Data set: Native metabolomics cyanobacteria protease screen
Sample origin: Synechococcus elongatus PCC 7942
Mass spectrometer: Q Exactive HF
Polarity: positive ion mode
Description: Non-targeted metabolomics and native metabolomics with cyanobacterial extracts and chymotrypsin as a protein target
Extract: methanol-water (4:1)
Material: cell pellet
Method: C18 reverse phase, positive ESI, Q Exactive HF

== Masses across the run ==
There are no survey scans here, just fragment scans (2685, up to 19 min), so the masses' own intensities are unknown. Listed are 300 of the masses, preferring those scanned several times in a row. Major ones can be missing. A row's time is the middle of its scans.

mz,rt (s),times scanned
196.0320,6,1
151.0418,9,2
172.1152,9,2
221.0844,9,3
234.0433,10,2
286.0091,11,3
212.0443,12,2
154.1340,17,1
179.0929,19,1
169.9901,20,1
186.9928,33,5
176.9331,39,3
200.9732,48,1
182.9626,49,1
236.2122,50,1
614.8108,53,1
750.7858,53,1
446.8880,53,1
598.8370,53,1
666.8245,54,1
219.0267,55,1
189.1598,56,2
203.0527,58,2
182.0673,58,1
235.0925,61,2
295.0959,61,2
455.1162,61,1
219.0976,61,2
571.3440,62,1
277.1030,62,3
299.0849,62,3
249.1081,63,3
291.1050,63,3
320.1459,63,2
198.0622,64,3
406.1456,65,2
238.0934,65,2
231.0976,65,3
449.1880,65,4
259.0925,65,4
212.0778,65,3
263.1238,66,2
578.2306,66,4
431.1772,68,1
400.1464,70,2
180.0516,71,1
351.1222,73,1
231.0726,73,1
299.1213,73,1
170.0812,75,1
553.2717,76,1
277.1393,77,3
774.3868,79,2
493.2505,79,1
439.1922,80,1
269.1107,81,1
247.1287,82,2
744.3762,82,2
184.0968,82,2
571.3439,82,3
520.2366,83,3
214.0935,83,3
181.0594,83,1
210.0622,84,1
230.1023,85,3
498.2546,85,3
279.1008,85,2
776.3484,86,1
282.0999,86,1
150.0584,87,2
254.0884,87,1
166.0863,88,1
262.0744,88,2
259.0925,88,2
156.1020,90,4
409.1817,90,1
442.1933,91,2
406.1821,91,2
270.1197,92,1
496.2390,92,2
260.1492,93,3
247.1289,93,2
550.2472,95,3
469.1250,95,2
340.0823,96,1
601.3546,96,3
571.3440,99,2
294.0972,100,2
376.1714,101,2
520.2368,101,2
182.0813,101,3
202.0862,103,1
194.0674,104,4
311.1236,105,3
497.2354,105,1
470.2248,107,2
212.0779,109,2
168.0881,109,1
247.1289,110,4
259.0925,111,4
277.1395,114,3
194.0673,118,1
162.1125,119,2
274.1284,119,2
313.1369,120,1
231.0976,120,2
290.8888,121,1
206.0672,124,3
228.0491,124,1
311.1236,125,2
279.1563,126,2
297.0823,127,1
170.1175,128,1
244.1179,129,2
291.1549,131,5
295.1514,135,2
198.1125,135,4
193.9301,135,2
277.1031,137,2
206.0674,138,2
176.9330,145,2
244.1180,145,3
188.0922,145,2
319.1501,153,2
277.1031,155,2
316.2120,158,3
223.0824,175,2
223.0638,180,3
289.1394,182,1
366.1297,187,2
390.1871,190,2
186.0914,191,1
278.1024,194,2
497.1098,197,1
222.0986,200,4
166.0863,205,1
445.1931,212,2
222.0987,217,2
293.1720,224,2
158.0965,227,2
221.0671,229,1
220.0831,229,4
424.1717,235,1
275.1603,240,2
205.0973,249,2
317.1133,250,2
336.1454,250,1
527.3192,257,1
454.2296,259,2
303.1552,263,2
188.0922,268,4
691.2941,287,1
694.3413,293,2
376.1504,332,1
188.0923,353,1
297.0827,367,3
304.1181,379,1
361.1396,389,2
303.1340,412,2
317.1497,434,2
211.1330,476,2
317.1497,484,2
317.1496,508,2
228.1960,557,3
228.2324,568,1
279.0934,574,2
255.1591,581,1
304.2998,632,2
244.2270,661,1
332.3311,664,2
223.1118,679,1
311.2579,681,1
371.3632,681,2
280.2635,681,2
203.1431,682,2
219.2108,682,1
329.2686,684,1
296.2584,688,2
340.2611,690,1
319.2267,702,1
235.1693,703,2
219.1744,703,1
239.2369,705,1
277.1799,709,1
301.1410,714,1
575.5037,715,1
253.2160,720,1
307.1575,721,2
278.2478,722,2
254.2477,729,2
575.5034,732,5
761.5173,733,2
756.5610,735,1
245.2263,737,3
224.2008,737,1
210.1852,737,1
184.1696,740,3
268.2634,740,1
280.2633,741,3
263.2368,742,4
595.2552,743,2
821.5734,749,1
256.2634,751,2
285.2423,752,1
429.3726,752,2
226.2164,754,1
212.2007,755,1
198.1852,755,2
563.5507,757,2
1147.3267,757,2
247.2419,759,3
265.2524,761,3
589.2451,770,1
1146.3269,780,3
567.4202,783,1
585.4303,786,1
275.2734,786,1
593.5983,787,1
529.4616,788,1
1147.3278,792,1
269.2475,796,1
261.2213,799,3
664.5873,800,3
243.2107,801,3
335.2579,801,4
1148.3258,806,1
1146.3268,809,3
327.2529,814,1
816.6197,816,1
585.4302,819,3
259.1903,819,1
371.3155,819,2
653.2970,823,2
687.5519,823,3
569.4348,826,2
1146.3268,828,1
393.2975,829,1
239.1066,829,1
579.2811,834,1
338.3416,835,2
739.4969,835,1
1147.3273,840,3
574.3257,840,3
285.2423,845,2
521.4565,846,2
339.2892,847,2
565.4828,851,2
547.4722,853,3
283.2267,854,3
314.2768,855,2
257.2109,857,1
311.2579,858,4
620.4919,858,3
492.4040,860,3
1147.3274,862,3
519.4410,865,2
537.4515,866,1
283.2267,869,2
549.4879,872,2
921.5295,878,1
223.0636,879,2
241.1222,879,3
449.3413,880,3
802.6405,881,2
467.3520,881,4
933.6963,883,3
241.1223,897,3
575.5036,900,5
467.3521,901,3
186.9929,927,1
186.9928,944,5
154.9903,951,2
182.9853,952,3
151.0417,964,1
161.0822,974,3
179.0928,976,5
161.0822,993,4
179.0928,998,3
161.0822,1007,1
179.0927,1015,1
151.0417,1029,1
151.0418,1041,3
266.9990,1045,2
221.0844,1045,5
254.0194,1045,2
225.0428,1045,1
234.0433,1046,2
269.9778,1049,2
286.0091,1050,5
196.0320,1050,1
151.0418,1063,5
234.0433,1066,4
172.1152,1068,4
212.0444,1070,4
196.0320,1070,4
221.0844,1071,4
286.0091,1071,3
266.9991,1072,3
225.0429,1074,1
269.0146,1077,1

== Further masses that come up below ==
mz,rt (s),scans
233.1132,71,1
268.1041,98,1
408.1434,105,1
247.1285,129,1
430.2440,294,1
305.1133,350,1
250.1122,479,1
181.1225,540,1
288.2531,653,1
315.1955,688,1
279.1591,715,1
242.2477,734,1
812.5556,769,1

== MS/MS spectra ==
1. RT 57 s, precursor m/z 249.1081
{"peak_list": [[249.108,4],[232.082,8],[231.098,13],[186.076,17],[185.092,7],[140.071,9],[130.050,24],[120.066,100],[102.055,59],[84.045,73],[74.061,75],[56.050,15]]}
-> Likely gamma-glutamylthreonine, CC(O)C(NC(=O)CCC(N)C(=O)O)C(=O)O (C9H16N2O6, [M+H]+). (p = 0.77).
Possible structures for C9H16N2O6 [M+H]+ (probability):
  77% gamma-glutamylthreonine, CC(O)C(NC(=O)CCC(N)C(=O)O)C(=O)O
  23% other
Peak assignments:
  56.050 C3H6N+
  74.061 C3H8NO+
  84.045 C4H6NO+
  102.055 C4H8NO2+
  120.066 C4H10NO3+
  130.050 C5H8NO3+
  140.071 C7H10NO2+
  185.092 C8H13N2O3+ loss of CH2O2 + H2O
  186.076 C8H12NO4+ loss of CH5NO2
  231.098 C9H15N2O5+ loss of H2O
  232.082 C9H14NO6+ loss of NH3
  249.108 C9H17N2O6+ precursor

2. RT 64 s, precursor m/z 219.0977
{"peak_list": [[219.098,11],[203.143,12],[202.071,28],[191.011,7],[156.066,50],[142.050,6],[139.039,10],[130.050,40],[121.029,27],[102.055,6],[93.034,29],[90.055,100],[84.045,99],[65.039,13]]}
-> Formula C8H14N2O5, ion [M+H]+. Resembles Gamma-Glutamylalanine (CC(NC(=O)CCC(N)C(=O)O)C(=O)O) but not peak for peak; possibly an isomer.
Peak assignments:
  84.045 C4H6NO+
  90.055 C3H8NO2+
  102.055 C4H8NO2+
  130.050 C5H8NO3+ loss of C3H7NO2
  156.066 C7H10NO3+ loss of CH5NO2
  202.071 C8H12NO5+ loss of NH3
  219.098 C8H15N2O5+ precursor

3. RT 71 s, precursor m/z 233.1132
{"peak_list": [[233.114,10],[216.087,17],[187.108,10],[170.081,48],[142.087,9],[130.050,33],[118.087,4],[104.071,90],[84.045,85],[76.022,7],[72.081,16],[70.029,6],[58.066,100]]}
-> Likely gamma-Glutamyl-2-aminobutyric acid, CCC(NC(=O)CCC(N)C(=O)O)C(=O)O (C9H16N2O5, [M+H]+). (p = 0.82).
Possible structures for C9H16N2O5 [M+H]+ (probability):
  82% gamma-Glutamyl-2-aminobutyric acid, CCC(NC(=O)CCC(N)C(=O)O)C(=O)O
  18% other
Peak assignments:
  58.066 C3H8N+
  70.029 C3H4NO+
  72.081 C4H10N+
  84.045 C4H6NO+
  104.071 C4H10NO2+
  118.087 C5H12NO2+
  130.050 C5H8NO3+
  142.087 C7H12NO2+ loss of C2H5NO3
  170.081 C8H12NO3+ loss of CH5NO2
  187.108 C8H15N2O3+ loss of CH2O2
  216.087 C9H14NO5+ loss of NH3
  233.114 C9H17N2O5+ precursor

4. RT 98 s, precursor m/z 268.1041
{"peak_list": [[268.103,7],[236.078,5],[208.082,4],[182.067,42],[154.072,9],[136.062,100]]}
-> Likely Adenosine, Nc1ncnc2c1ncn2C1OC(CO)C(O)C1O (C10H13N5O4, [M+H]+). (p = 0.82). Class: Purine nucleosides.
Possible structures for C10H13N5O4 [M+H]+ (probability):
  82% Adenosine, Nc1ncnc2c1ncn2C1OC(CO)C(O)C1O
  18% other
Peak assignments:
  136.062 C5H6N5+ protonated adenine
  154.072 C5H8N5O+
  182.067 C6H8N5O2+ loss of C4H6O2
  236.078 C9H10N5O3+ loss of CH4O
  268.103 C10H14N5O4+ precursor

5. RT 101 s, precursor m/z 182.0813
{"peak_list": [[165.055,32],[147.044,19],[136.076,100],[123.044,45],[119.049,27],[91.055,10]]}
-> C9H11NO3, seen as [M+H]+. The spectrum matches Tyrosine, NC(Cc1ccc(O)cc1)C(=O)O (MSI level 2).
Peak assignments:
  91.055 C7H7+ loss of C2H5NO3
  119.049 C8H7O+ loss of CH5NO2
  123.044 C7H7O2+ loss of C2H5NO
  136.076 C8H10NO+ loss of CH2O2
  147.044 C9H7O2+ loss of H2O + NH3
  165.055 C9H9O3+ loss of NH3

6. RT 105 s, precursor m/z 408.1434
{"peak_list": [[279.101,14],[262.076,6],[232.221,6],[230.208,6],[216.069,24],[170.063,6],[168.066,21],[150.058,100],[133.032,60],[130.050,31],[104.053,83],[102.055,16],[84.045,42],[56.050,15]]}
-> Tentatively gamma-Glutamyl-gamma-glutamyl-methionine, CSCCC(NC(=O)CCC(NC(=O)CCC(N)C(=O)O)C(=O)O)C(=O)O (C15H25N3O8S, [M+H]+). (p = 0.53).
Possible structures for C15H25N3O8S [M+H]+ (probability):
  53% gamma-Glutamyl-gamma-glutamyl-methionine, CSCCC(NC(=O)CCC(NC(=O)CCC(N)C(=O)O)C(=O)O)C(=O)O
  47% other
Peak assignments:
  56.050 C3H6N+
  84.045 C4H6NO+
  102.055 C4H8NO2+
  104.053 C4H10NS+
  130.050 C5H8NO3+
  133.032 C5H9O2S+
  150.058 C5H12NO2S+
  168.066 C8H10NO3+
  170.063 C8H12NOS+
  216.069 C9H14NO3S+
  279.101 C10H19N2O5S+

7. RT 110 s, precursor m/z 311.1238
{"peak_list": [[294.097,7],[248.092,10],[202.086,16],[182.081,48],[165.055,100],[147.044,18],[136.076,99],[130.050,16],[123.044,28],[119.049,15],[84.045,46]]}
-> Glutamyltyrosine, C14H18N2O6, [M+H]+, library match (level 2). SMILES NC(CCC(=O)NC(Cc1ccc(O)cc1)C(=O)O)C(=O)O.
Peak assignments:
  84.045 C4H6NO+
  119.049 C8H7O+
  123.044 C7H7O2+
  130.050 C5H8NO3+
  136.076 C8H10NO+ tyrosine immonium
  147.044 C9H7O2+
  165.055 C9H9O3+
  182.081 C9H12NO3+
  202.086 C12H12NO2+
  248.092 C13H14NO4+ loss of CH5NO2
  294.097 C14H16NO6+ loss of NH3

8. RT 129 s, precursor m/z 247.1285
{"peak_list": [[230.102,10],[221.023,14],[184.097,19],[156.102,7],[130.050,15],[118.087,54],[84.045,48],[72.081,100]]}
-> Likely gamma-glutamylvaline, CC(C)C(NC(=O)CCC(N)C(=O)O)C(=O)O (C10H18N2O5, [M+H]+). (p = 0.71).
Possible structures for C10H18N2O5 [M+H]+ (probability):
  71% gamma-glutamylvaline, CC(C)C(NC(=O)CCC(N)C(=O)O)C(=O)O
  4% 2-amino-5-[[(1S)-1-carboxybutyl]amino]-5-oxopentanoic acid, CCCC(NC(=O)CCC(N)C(=O)O)C(=O)O
  25% other
Peak assignments:
  72.081 C4H10N+ valine immonium
  84.045 C4H6NO+
  118.087 C5H12NO2+
  130.050 C5H8NO3+
  156.102 C8H14NO2+ loss of C2H5NO3
  184.097 C9H14NO3+ loss of CH5NO2
  230.102 C10H16NO5+ loss of NH3

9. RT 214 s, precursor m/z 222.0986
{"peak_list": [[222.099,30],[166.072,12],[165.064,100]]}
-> Tentatively Isosepiapterin, CCC(=O)C1=Nc2c([nH]c(N)nc2=O)NC1 (C9H11N5O2, [M+H]+). (p = 0.54). Class: Pteridines and derivatives.
Possible structures (probability):
  54% Isosepiapterin, CCC(=O)C1=Nc2c([nH]c(N)nc2=O)NC1 as [M+H]+
  3% Dihydrobiopterin, CC(O)C(O)C1=Nc2c([nH]c(N)nc2=O)NC1 as [M+H-H2O]+
  43% other
Peak assignments:
  165.064 C6H7N5O+•
  166.072 C6H8N5O+ loss of C3H4O
  222.099 C9H12N5O2+ precursor

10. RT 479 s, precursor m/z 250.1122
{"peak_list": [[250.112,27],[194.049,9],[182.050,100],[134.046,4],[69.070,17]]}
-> Tentatively N-(3-methylbut-2-enyl)-2-methylsulfanyl-7H-purin-6-amine, CSc1nc(NCC=C(C)C)c2[nH]cnc2n1 (C11H15N5S, [M+H]+). (p = 0.62).
Possible structures for C11H15N5S [M+H]+ (probability):
  62% N-(3-methylbut-2-enyl)-2-methylsulfanyl-7H-purin-6-amine, CSc1nc(NCC=C(C)C)c2[nH]cnc2n1
  38% other
Peak assignments:
  69.070 C5H9+
  134.046 C5H4N5+
  182.050 C6H8N5S+ loss of C5H8
  194.049 C7H8N5S+ loss of C4H8
  250.112 C11H16N5S+ precursor

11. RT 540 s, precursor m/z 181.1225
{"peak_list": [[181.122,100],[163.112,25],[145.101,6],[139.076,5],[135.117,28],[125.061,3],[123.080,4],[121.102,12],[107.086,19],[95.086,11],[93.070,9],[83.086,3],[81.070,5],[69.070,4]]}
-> [M+H]+, C11H16O2, C1(C)(C)CCCC2(C)OC(=O)C=C12, Dihydroactinidiolide [level 2].
Peak assignments:
  69.070 C5H9+
  81.070 C6H9+
  83.086 C6H11+ loss of C5H6O2
  93.070 C7H9+ loss of C4H8O2
  95.086 C7H11+ loss of C4H6O2
  107.086 C8H11+ loss of C3H6O2
  121.102 C9H13+ loss of C2H4O2
  123.080 C8H11O+ loss of C3H6O
  125.061 C7H9O2+ loss of C4H8
  135.117 C10H15+ loss of CH2O2
  139.076 C8H11O2+ loss of C3H6
  145.101 C11H13+ loss of 2 H2O
  163.112 C11H15O+ loss of H2O
  181.122 C11H17O2+ precursor

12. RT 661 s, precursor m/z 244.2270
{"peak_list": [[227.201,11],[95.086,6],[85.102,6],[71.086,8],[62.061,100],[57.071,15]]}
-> N-lauroylethanolamine, CCCCCCCCCCCC(=O)NCCO or a close isomer (C14H29NO2, [M+H]+). (p = 0.93).
Peak assignments:
  57.071 C4H9+
  62.061 C2H8NO+
  71.086 C5H11+
  85.102 C6H13+
  95.086 C7H11+
  227.201 C14H27O2+ loss of NH3

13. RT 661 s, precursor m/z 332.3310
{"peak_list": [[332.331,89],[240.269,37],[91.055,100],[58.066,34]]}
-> Benzyl-dimethyl-tetradecylammonium, CCCCCCCCCCCCCC[N+](C)(C)Cc1ccccc1 or a close isomer (C23H42N, [M]+). (p = 0.96).
Peak assignments:
  58.066 C3H8N+
  91.055 C7H7+
  240.269 C16H34N+ loss of C7H8
  332.331 C23H42N+ precursor

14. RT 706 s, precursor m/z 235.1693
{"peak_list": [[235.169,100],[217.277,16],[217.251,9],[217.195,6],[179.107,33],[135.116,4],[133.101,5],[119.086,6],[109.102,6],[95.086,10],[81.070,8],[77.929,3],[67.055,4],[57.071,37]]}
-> Tentatively 3,5-Ditert-butyl-4-hydroxybenzaldehyde, CC(C)(C)c1cc(C=O)cc(C(C)(C)C)c1O (C15H22O2, [M+H]+). (p = 0.58).
Possible structures for C15H22O2 [M+H]+ (probability):
  58% 3,5-Ditert-butyl-4-hydroxybenzaldehyde, CC(C)(C)c1cc(C=O)cc(C(C)(C)C)c1O
  9% 3,5-Di-tert-butylsalicylaldehyde, CC(C)(C)c1cc(C=O)c(O)c(C(C)(C)C)c1
  33% other
Peak assignments:
  57.071 C4H9+
  67.055 C5H7+
  81.070 C6H9+
  95.086 C7H11+
  109.102 C8H13+
  119.086 C9H11+
  133.101 C10H13+
  135.116 C10H15+
  179.107 C11H15O2+ loss of C4H8
  235.169 C15H23O2+ precursor

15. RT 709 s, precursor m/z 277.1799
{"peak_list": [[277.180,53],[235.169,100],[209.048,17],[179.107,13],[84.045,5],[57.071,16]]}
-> Tentatively (2,6-ditert-butyl-4-formylphenyl) acetate, CC(=O)Oc1c(C(C)(C)C)cc(C=O)cc1C(C)(C)C or a related isomer (C17H24O3, [M+H]+). (p = 0.50).
Possible structures for C17H24O3 [M+H]+ (probability):
  21% (2,6-ditert-butyl-4-formylphenyl) acetate, CC(=O)Oc1c(C(C)(C)C)cc(C=O)cc1C(C)(C)C
  5% (2,4-ditert-butyl-6-formylphenyl) acetate, CC(=O)Oc1c(C=O)cc(C(C)(C)C)cc1C(C)(C)C
  3% (3,6-ditert-butyl-2-formylphenyl) acetate, CC(=O)Oc1c(C(C)(C)C)ccc(C(C)(C)C)c1C=O
  3% CC(=O)OC=C1C=C(C(C)(C)C)C(=O)C(C(C)(C)C)=C1
  68% other
Peak assignments:
  57.071 C4H9+
  179.107 C11H15O2+ loss of C6H10O
  235.169 C15H23O2+ loss of C2H2O
  277.180 C17H25O3+ precursor

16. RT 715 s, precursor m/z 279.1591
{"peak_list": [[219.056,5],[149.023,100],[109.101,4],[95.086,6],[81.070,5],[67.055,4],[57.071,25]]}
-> Tentatively Dibutyl phthalate, CCCCOC(=O)c1ccccc1C(=O)OCCCC or a related isomer (C16H22O4, [M+H]+). (p = 0.66).
Peak assignments:
  57.071 C4H9+
  67.055 C5H7+
  81.070 C6H9+
  95.086 C7H11+
  109.101 C8H13+
  149.023 C8H5O3+

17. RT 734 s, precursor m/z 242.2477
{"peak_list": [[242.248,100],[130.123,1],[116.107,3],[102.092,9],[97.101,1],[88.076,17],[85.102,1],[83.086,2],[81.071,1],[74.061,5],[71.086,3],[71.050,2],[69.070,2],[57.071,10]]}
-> Tentatively Pentadecanamide, CCCCCCCCCCCCCCC(N)=O or a related isomer (C15H31NO, [M+H]+). (p = 0.53). Class: Fatty Acyls.
Possible structures for C15H31NO [M+H]+ (probability):
  29% Pentadecanamide, CCCCCCCCCCCCCCC(N)=O
  71% other
Peak assignments:
  57.071 C4H9+
  69.070 C5H9+
  71.050 C4H7O+
  71.086 C5H11+
  74.061 C3H8NO+
  81.071 C6H9+
  83.086 C6H11+
  85.102 C6H13+
  88.076 C4H10NO+
  97.101 C7H13+
  102.092 C5H12NO+
  116.107 C6H14NO+
  130.123 C7H16NO+
  242.248 C15H32NO+ precursor

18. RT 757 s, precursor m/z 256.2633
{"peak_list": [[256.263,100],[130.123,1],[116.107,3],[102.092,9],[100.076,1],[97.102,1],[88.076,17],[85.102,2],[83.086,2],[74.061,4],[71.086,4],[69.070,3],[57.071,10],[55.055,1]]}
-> Level 2: Palmitamide | C16H33NO | [M+H]+ | CCCCCCCCCCCCCCCC(N)=O In shorthand, FA 16:0 amide. Chain, branch and double-bond positions are not determined.
Peak assignments:
  55.055 C4H7+
  57.071 C4H9+
  69.070 C5H9+
  71.086 C5H11+
  74.061 C3H8NO+
  83.086 C6H11+
  85.102 C6H13+
  88.076 C4H10NO+
  97.102 C7H13+
  100.076 C5H10NO+
  102.092 C5H12NO+
  116.107 C6H14NO+
  130.123 C7H16NO+
  256.263 C16H34NO+ precursor

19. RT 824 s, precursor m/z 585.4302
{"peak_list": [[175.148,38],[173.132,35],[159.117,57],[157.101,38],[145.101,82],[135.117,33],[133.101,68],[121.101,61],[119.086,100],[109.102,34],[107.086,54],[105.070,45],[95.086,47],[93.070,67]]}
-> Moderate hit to Antheraxanthin, CC(C=CC=C(C)C=CC1=C(C)CC(O)CC1(C)C)=CC=CC=C(C)C=CC=C(C)C=CC12OC1(C)CC(O)CC2(C)C; C40H56O3 as [M+H]+. The formula is firmer than the structure.
Peak assignments:
  93.070 C7H9+
  95.086 C7H11+
  105.070 C8H9+
  107.086 C8H11+
  109.102 C8H13+
  119.086 C9H11+
  121.101 C9H13+
  133.101 C10H13+
  135.117 C10H15+
  145.101 C11H13+
  157.101 C12H13+
  159.117 C12H15+
  173.132 C13H17+
  175.148 C13H19+

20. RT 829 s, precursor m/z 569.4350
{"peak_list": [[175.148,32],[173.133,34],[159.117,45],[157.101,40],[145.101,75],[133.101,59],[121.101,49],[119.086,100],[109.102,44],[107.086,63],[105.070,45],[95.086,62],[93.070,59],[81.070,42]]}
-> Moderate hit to Zeaxanthin, CC(C=CC=C(C)C=CC1=C(C)CC(O)CC1(C)C)=CC=CC=C(C)C=CC=C(C)C=CC1=C(C)CC(O)CC1(C)C; C40H56O2 as [M+H]+. The formula is firmer than the structure.
Peak assignments:
  93.070 C7H9+
  95.086 C7H11+
  105.070 C8H9+
  107.086 C8H11+
  109.102 C8H13+
  119.086 C9H11+
  121.101 C9H13+
  133.101 C10H13+
  145.101 C11H13+
  157.101 C12H13+
  159.117 C12H15+
  173.133 C13H17+
  175.148 C13H19+

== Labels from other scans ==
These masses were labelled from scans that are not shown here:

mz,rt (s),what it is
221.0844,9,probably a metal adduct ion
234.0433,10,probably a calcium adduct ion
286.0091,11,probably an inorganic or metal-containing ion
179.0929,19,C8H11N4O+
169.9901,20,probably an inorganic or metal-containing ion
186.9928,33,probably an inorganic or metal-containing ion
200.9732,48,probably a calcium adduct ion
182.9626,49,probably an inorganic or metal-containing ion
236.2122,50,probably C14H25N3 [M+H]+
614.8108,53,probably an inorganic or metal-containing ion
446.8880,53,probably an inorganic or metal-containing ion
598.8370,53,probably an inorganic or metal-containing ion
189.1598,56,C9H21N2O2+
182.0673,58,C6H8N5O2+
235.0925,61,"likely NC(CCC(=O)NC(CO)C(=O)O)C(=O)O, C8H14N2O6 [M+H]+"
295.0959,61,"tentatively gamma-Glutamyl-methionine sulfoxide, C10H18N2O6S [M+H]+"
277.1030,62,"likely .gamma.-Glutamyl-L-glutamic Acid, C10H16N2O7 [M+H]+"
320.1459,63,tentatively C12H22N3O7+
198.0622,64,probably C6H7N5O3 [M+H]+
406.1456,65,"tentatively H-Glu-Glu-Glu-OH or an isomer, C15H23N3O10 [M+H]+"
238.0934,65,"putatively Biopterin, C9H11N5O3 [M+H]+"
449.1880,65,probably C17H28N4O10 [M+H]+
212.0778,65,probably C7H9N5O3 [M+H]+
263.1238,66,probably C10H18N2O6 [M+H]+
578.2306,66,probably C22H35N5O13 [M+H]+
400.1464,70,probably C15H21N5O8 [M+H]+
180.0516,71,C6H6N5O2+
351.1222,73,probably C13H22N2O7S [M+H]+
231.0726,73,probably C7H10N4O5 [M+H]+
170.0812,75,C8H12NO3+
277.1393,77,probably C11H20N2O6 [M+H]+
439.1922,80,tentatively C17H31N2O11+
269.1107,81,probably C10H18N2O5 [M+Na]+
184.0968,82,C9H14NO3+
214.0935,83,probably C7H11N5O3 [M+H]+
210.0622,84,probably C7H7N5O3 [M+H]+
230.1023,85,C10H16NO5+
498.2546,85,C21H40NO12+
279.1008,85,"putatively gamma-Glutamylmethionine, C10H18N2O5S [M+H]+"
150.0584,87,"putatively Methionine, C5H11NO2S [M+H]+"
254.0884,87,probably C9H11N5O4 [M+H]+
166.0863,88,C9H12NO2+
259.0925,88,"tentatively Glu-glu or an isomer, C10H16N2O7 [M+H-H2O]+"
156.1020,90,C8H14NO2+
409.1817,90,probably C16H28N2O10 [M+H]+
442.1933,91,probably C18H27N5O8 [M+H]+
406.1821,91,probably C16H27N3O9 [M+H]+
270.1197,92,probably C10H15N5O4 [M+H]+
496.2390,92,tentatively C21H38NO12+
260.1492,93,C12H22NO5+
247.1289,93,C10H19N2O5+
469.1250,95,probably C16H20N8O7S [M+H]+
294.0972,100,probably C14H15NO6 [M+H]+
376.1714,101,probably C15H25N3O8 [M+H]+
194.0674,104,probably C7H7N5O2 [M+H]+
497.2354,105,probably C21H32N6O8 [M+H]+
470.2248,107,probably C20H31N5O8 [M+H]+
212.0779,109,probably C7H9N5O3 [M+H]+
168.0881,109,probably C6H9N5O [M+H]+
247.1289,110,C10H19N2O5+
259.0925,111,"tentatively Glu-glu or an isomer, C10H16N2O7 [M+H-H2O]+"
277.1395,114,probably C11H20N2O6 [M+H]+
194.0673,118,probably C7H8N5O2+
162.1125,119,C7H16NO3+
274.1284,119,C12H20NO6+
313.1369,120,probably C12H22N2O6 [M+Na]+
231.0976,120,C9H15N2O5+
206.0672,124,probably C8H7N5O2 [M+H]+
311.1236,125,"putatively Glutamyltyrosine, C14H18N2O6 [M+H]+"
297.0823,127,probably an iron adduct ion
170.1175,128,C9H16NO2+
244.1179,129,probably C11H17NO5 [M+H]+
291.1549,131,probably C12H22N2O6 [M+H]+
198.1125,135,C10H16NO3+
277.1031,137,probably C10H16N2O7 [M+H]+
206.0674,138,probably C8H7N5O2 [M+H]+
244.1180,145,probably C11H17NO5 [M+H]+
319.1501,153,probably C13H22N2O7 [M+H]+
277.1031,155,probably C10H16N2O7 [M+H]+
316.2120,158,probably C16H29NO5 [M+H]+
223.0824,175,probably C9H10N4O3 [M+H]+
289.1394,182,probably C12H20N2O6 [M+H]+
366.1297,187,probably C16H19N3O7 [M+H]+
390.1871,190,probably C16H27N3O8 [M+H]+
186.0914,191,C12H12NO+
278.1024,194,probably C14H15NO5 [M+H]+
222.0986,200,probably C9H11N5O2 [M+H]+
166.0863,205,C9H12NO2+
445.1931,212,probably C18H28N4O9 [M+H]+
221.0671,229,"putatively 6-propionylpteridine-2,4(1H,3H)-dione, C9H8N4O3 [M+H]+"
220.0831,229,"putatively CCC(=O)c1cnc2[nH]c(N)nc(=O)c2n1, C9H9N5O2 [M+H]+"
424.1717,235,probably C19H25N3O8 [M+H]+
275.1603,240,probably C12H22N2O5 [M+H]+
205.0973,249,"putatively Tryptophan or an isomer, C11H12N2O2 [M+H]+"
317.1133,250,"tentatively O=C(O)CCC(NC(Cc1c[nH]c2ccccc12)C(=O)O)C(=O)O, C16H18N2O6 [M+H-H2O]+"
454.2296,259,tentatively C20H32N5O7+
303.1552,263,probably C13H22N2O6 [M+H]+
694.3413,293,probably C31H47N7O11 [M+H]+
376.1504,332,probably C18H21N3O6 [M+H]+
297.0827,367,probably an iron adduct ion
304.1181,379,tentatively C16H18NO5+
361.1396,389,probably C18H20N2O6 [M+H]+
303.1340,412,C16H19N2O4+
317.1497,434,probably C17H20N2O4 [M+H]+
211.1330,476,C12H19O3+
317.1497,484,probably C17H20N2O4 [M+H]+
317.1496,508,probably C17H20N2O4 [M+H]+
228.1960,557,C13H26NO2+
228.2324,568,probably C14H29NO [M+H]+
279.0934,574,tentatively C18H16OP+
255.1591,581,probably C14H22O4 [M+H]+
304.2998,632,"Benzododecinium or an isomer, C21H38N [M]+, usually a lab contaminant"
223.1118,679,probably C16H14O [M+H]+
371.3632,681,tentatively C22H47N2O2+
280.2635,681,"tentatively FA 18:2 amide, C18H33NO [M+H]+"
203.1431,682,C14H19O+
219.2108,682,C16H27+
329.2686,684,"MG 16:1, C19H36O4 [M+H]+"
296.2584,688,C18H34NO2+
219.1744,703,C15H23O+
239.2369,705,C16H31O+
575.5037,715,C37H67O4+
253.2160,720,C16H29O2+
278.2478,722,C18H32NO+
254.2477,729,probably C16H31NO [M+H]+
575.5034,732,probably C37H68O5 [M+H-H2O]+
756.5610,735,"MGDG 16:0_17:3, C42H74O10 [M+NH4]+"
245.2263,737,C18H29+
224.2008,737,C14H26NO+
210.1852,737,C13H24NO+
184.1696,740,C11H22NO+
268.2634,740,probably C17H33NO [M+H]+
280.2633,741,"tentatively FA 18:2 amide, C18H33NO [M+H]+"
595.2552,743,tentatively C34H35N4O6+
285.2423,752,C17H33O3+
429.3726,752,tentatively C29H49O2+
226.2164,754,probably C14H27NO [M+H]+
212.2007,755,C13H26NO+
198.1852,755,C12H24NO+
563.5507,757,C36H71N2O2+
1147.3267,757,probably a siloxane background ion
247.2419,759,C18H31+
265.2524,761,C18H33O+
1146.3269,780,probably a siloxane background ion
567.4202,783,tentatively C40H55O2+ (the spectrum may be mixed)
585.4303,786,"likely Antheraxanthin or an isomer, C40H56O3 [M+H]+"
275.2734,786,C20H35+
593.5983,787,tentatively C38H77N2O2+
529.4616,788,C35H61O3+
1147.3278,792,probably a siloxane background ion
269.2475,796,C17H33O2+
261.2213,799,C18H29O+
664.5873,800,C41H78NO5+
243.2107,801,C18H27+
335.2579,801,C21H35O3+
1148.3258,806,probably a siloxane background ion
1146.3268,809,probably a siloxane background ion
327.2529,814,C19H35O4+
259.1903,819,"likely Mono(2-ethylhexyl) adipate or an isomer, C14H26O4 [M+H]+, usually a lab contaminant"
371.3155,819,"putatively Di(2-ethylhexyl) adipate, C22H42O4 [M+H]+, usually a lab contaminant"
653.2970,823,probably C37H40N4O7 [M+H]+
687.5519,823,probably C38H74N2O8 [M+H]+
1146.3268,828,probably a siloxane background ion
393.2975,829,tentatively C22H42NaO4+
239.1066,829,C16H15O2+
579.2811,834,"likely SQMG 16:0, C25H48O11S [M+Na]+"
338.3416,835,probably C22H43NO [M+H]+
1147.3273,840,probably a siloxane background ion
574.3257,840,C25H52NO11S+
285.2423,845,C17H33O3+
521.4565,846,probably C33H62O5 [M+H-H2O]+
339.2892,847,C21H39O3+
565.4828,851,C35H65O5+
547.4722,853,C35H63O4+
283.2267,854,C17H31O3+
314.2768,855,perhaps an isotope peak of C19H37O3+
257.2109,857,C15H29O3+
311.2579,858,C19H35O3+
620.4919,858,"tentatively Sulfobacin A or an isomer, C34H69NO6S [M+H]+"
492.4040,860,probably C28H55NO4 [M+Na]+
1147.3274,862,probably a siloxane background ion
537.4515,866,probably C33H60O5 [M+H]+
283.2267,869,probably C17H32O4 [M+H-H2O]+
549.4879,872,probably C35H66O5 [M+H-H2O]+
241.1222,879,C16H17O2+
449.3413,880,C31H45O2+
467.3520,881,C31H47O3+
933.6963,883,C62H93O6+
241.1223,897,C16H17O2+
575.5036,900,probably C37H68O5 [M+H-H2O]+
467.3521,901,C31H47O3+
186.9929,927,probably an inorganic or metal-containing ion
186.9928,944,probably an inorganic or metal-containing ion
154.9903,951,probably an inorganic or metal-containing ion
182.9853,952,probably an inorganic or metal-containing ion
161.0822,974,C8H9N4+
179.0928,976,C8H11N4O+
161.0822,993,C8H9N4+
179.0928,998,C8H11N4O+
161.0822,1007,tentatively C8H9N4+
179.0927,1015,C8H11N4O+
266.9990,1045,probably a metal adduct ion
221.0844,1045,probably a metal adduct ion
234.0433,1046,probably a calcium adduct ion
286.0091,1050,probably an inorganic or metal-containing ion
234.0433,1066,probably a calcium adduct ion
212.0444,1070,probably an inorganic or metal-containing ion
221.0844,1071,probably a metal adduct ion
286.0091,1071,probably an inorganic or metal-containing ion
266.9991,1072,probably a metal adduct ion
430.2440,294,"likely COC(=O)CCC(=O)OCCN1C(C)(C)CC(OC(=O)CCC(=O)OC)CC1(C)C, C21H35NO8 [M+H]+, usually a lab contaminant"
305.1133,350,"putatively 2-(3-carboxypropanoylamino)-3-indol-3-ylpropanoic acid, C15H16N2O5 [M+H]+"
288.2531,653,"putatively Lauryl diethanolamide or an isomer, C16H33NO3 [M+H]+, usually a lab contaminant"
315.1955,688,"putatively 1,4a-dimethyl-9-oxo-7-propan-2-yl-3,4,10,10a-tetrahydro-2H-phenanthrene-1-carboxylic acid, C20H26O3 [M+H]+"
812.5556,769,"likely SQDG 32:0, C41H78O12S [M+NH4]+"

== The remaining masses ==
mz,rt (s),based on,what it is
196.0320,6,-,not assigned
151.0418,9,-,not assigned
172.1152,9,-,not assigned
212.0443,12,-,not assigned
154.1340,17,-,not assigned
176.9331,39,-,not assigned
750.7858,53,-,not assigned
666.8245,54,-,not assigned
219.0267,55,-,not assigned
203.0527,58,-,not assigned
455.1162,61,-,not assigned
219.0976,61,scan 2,"tentatively Gamma-Glutamylalanine or an isomer, C8H14N2O5 [M+H]+"
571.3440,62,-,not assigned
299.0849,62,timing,probably [M+Na]+ of the molecule that gives 277.1030 (likely .gamma.-Glutamyl-L-glutamic Acid)
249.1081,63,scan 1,"likely gamma-glutamylthreonine, C9H16N2O6 [M+H]+"
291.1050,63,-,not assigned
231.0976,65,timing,probably [M+H-H2O]+ of the molecule that gives 249.1081 (likely gamma-glutamylthreonine)
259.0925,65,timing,probably [M+H-H2O]+ of the molecule that gives 277.1030 (likely .gamma.-Glutamyl-L-glutamic Acid)
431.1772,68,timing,probably [M+H-H2O]+ of the molecule that gives 449.1880 (C17H28N4O10)
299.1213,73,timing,probably [M+Na]+ of the molecule that gives 277.1393 (C11H20N2O6)
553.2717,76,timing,probably [2M+H]+ of the molecule that gives 277.1393 (C11H20N2O6)
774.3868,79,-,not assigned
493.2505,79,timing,probably [2M+H]+ of the molecule that gives 269.1107 (C10H18N2O5)
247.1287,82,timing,probably [M+H]+ of the molecule that gives 269.1107 (C10H18N2O5)
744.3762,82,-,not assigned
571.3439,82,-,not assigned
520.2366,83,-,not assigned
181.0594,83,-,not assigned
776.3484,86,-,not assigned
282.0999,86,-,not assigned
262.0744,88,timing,probably [M+H-NH3]+ of the molecule that gives 279.1008 (putatively gamma-Glutamylmethionine)
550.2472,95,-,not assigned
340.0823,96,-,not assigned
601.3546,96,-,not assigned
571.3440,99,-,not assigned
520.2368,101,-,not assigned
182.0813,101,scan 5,"putatively Tyrosine, C9H11NO3 [M+H]+"
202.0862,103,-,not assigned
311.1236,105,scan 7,"putatively Glutamyltyrosine, C14H18N2O6 [M+H]+"
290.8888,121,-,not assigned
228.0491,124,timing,probably [M+Na]+ of the molecule that gives 206.0672 (C8H7N5O2)
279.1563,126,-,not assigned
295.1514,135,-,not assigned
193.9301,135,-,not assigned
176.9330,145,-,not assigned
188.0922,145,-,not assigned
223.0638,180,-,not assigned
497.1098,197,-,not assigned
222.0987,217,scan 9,"tentatively Isosepiapterin, C9H11N5O2 [M+H]+"
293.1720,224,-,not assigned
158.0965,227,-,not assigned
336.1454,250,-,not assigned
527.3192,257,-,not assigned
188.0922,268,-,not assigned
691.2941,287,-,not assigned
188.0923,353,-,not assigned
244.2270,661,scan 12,"N-lauroylethanolamine or an isomer, C14H29NO2 [M+H]+"
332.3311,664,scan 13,"Benzyl-dimethyl-tetradecylammonium or an isomer, C23H42N [M]+, usually a lab contaminant"
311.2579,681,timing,probably [M+H-H2O]+ of the molecule that gives 329.2686 (MG 16:1)
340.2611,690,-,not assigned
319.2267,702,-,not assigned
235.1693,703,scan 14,"tentatively 3,5-Ditert-butyl-4-hydroxybenzaldehyde, C15H22O2 [M+H]+, usually a lab contaminant"
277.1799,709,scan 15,"tentatively (2,6-ditert-butyl-4-formylphenyl) acetate or an isomer, C17H24O3 [M+H]+, usually a lab contaminant"
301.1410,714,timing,"probably [M+Na]+ of the molecule that gives 279.1591 (tentatively Dibutyl phthalate or an isomer), usually a lab contaminant"
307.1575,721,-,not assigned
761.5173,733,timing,probably [M+Na]+ of the molecule that gives 756.5610 (MGDG 16:0_17:3)
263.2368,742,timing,probably [M+H-NH3]+ of the molecule that gives 280.2633 (tentatively FA 18:2 amide)
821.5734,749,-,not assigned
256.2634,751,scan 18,"putatively Palmitamide or an isomer, C16H33NO [M+H]+, usually a lab contaminant"
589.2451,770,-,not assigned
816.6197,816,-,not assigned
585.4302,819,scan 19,"tentatively Antheraxanthin or an isomer, C40H56O3 [M+H]+"
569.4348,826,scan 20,"tentatively Zeaxanthin or an isomer, C40H56O2 [M+H]+"
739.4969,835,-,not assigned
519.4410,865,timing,probably [M+H-H2O]+ of the molecule that gives 537.4515 (C33H60O5)
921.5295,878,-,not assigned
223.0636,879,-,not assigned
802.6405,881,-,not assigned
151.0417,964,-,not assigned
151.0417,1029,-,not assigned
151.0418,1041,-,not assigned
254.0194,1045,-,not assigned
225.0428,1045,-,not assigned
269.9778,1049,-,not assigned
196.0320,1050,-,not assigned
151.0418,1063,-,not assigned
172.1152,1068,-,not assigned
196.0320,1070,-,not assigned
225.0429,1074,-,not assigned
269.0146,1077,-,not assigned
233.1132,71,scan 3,"likely gamma-Glutamyl-2-aminobutyric acid, C9H16N2O5 [M+H]+"
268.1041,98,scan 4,"likely Adenosine, C10H13N5O4 [M+H]+"
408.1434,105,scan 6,"tentatively gamma-Glutamyl-gamma-glutamyl-methionine, C15H25N3O8S [M+H]+"
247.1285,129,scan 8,"likely gamma-glutamylvaline, C10H18N2O5 [M+H]+"
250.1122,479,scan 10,"tentatively N-(3-methylbut-2-enyl)-2-methylsulfanyl-7H-purin-6-amine, C11H15N5S [M+H]+"
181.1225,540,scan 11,"putatively Dihydroactinidiolide, C11H16O2 [M+H]+"
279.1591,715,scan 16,"tentatively Dibutyl phthalate or an isomer, C16H22O4 [M+H]+, usually a lab contaminant"
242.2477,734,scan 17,"tentatively Pentadecanamide or an isomer, C15H31NO [M+H]+"

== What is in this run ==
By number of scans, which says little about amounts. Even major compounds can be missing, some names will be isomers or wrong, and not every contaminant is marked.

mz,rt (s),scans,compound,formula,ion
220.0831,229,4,putatively CCC(=O)c1cnc2[nH]c(N)nc(=O)c2n1,C9H9N5O2,[M+H]+
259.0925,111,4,tentatively Glu-glu or an isomer,C10H16N2O7,[M+H-H2O]+
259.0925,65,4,likely .gamma.-Glutamyl-L-glutamic Acid,C10H16N2O7,probably [M+H-H2O]+
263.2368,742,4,tentatively FA 18:2 amide,C18H33NO,probably [M+H-NH3]+
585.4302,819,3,tentatively Antheraxanthin or an isomer,C40H56O3,[M+H]+
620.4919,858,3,tentatively Sulfobacin A or an isomer,C34H69NO6S,[M+H]+
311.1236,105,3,putatively Glutamyltyrosine,C14H18N2O6,[M+H]+
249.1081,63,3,likely gamma-glutamylthreonine,C9H16N2O6,[M+H]+
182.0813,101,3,putatively Tyrosine,C9H11NO3,[M+H]+
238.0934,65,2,putatively Biopterin,C9H11N5O3,[M+H]+
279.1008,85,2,putatively gamma-Glutamylmethionine,C10H18N2O5S,[M+H]+
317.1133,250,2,tentatively O=C(O)CCC(NC(Cc1c[nH]c2ccccc12)C(=O)O)C(=O)O,C16H18N2O6,[M+H-H2O]+
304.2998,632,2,"Benzododecinium or an isomer, usually a lab contaminant",C21H38N,[M]+
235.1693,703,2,"tentatively 3,5-Ditert-butyl-4-hydroxybenzaldehyde, usually a lab contaminant",C15H22O2,[M+H]+
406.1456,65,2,tentatively H-Glu-Glu-Glu-OH or an isomer,C15H23N3O10,[M+H]+
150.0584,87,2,putatively Methionine,C5H11NO2S,[M+H]+
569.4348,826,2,tentatively Zeaxanthin or an isomer,C40H56O2,[M+H]+
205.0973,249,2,putatively Tryptophan or an isomer,C11H12N2O2,[M+H]+
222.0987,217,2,tentatively Isosepiapterin,C9H11N5O2,[M+H]+
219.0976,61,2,tentatively Gamma-Glutamylalanine or an isomer,C8H14N2O5,[M+H]+
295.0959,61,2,tentatively gamma-Glutamyl-methionine sulfoxide,C10H18N2O6S,[M+H]+
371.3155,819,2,"putatively Di(2-ethylhexyl) adipate, usually a lab contaminant",C22H42O4,[M+H]+
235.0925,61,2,likely NC(CCC(=O)NC(CO)C(=O)O)C(=O)O,C8H14N2O6,[M+H]+
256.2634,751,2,"putatively Palmitamide or an isomer, usually a lab contaminant",C16H33NO,[M+H]+
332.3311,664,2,"Benzyl-dimethyl-tetradecylammonium or an isomer, usually a lab contaminant",C23H42N,[M]+
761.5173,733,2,MGDG 16:0_17:3,C42H74O10,probably [M+Na]+
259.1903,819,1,"likely Mono(2-ethylhexyl) adipate or an isomer, usually a lab contaminant",C14H26O4,[M+H]+
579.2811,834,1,likely SQMG 16:0,C25H48O11S,[M+Na]+
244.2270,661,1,N-lauroylethanolamine or an isomer,C14H29NO2,[M+H]+
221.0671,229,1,"putatively 6-propionylpteridine-2,4(1H,3H)-dione",C9H8N4O3,[M+H]+
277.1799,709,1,"tentatively (2,6-ditert-butyl-4-formylphenyl) acetate or an isomer, usually a lab contaminant",C17H24O3,[M+H]+
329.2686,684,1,MG 16:1,C19H36O4,[M+H]+
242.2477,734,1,tentatively Pentadecanamide or an isomer,C15H31NO,[M+H]+
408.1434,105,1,tentatively gamma-Glutamyl-gamma-glutamyl-methionine,C15H25N3O8S,[M+H]+
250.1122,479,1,tentatively N-(3-methylbut-2-enyl)-2-methylsulfanyl-7H-purin-6-amine,C11H15N5S,[M+H]+
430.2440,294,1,"likely COC(=O)CCC(=O)OCCN1C(C)(C)CC(OC(=O)CCC(=O)OC)CC1(C)C, usually a lab contaminant",C21H35NO8,[M+H]+
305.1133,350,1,putatively 2-(3-carboxypropanoylamino)-3-indol-3-ylpropanoic acid,C15H16N2O5,[M+H]+
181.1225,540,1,putatively Dihydroactinidiolide,C11H16O2,[M+H]+
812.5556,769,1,likely SQDG 32:0,C41H78O12S,[M+NH4]+
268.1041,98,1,likely Adenosine,C10H13N5O4,[M+H]+
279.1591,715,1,"tentatively Dibutyl phthalate or an isomer, usually a lab contaminant",C16H22O4,[M+H]+
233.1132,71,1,likely gamma-Glutamyl-2-aminobutyric acid,C9H16N2O5,[M+H]+
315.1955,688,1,"putatively 1,4a-dimethyl-9-oxo-7-propan-2-yl-3,4,10,10a-tetrahydro-2H-phenanthrene-1-carboxylic acid",C20H26O3,[M+H]+
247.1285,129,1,likely gamma-glutamylvaline,C10H18N2O5,[M+H]+
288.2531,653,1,"putatively Lauryl diethanolamide or an isomer, usually a lab contaminant",C16H33NO3,[M+H]+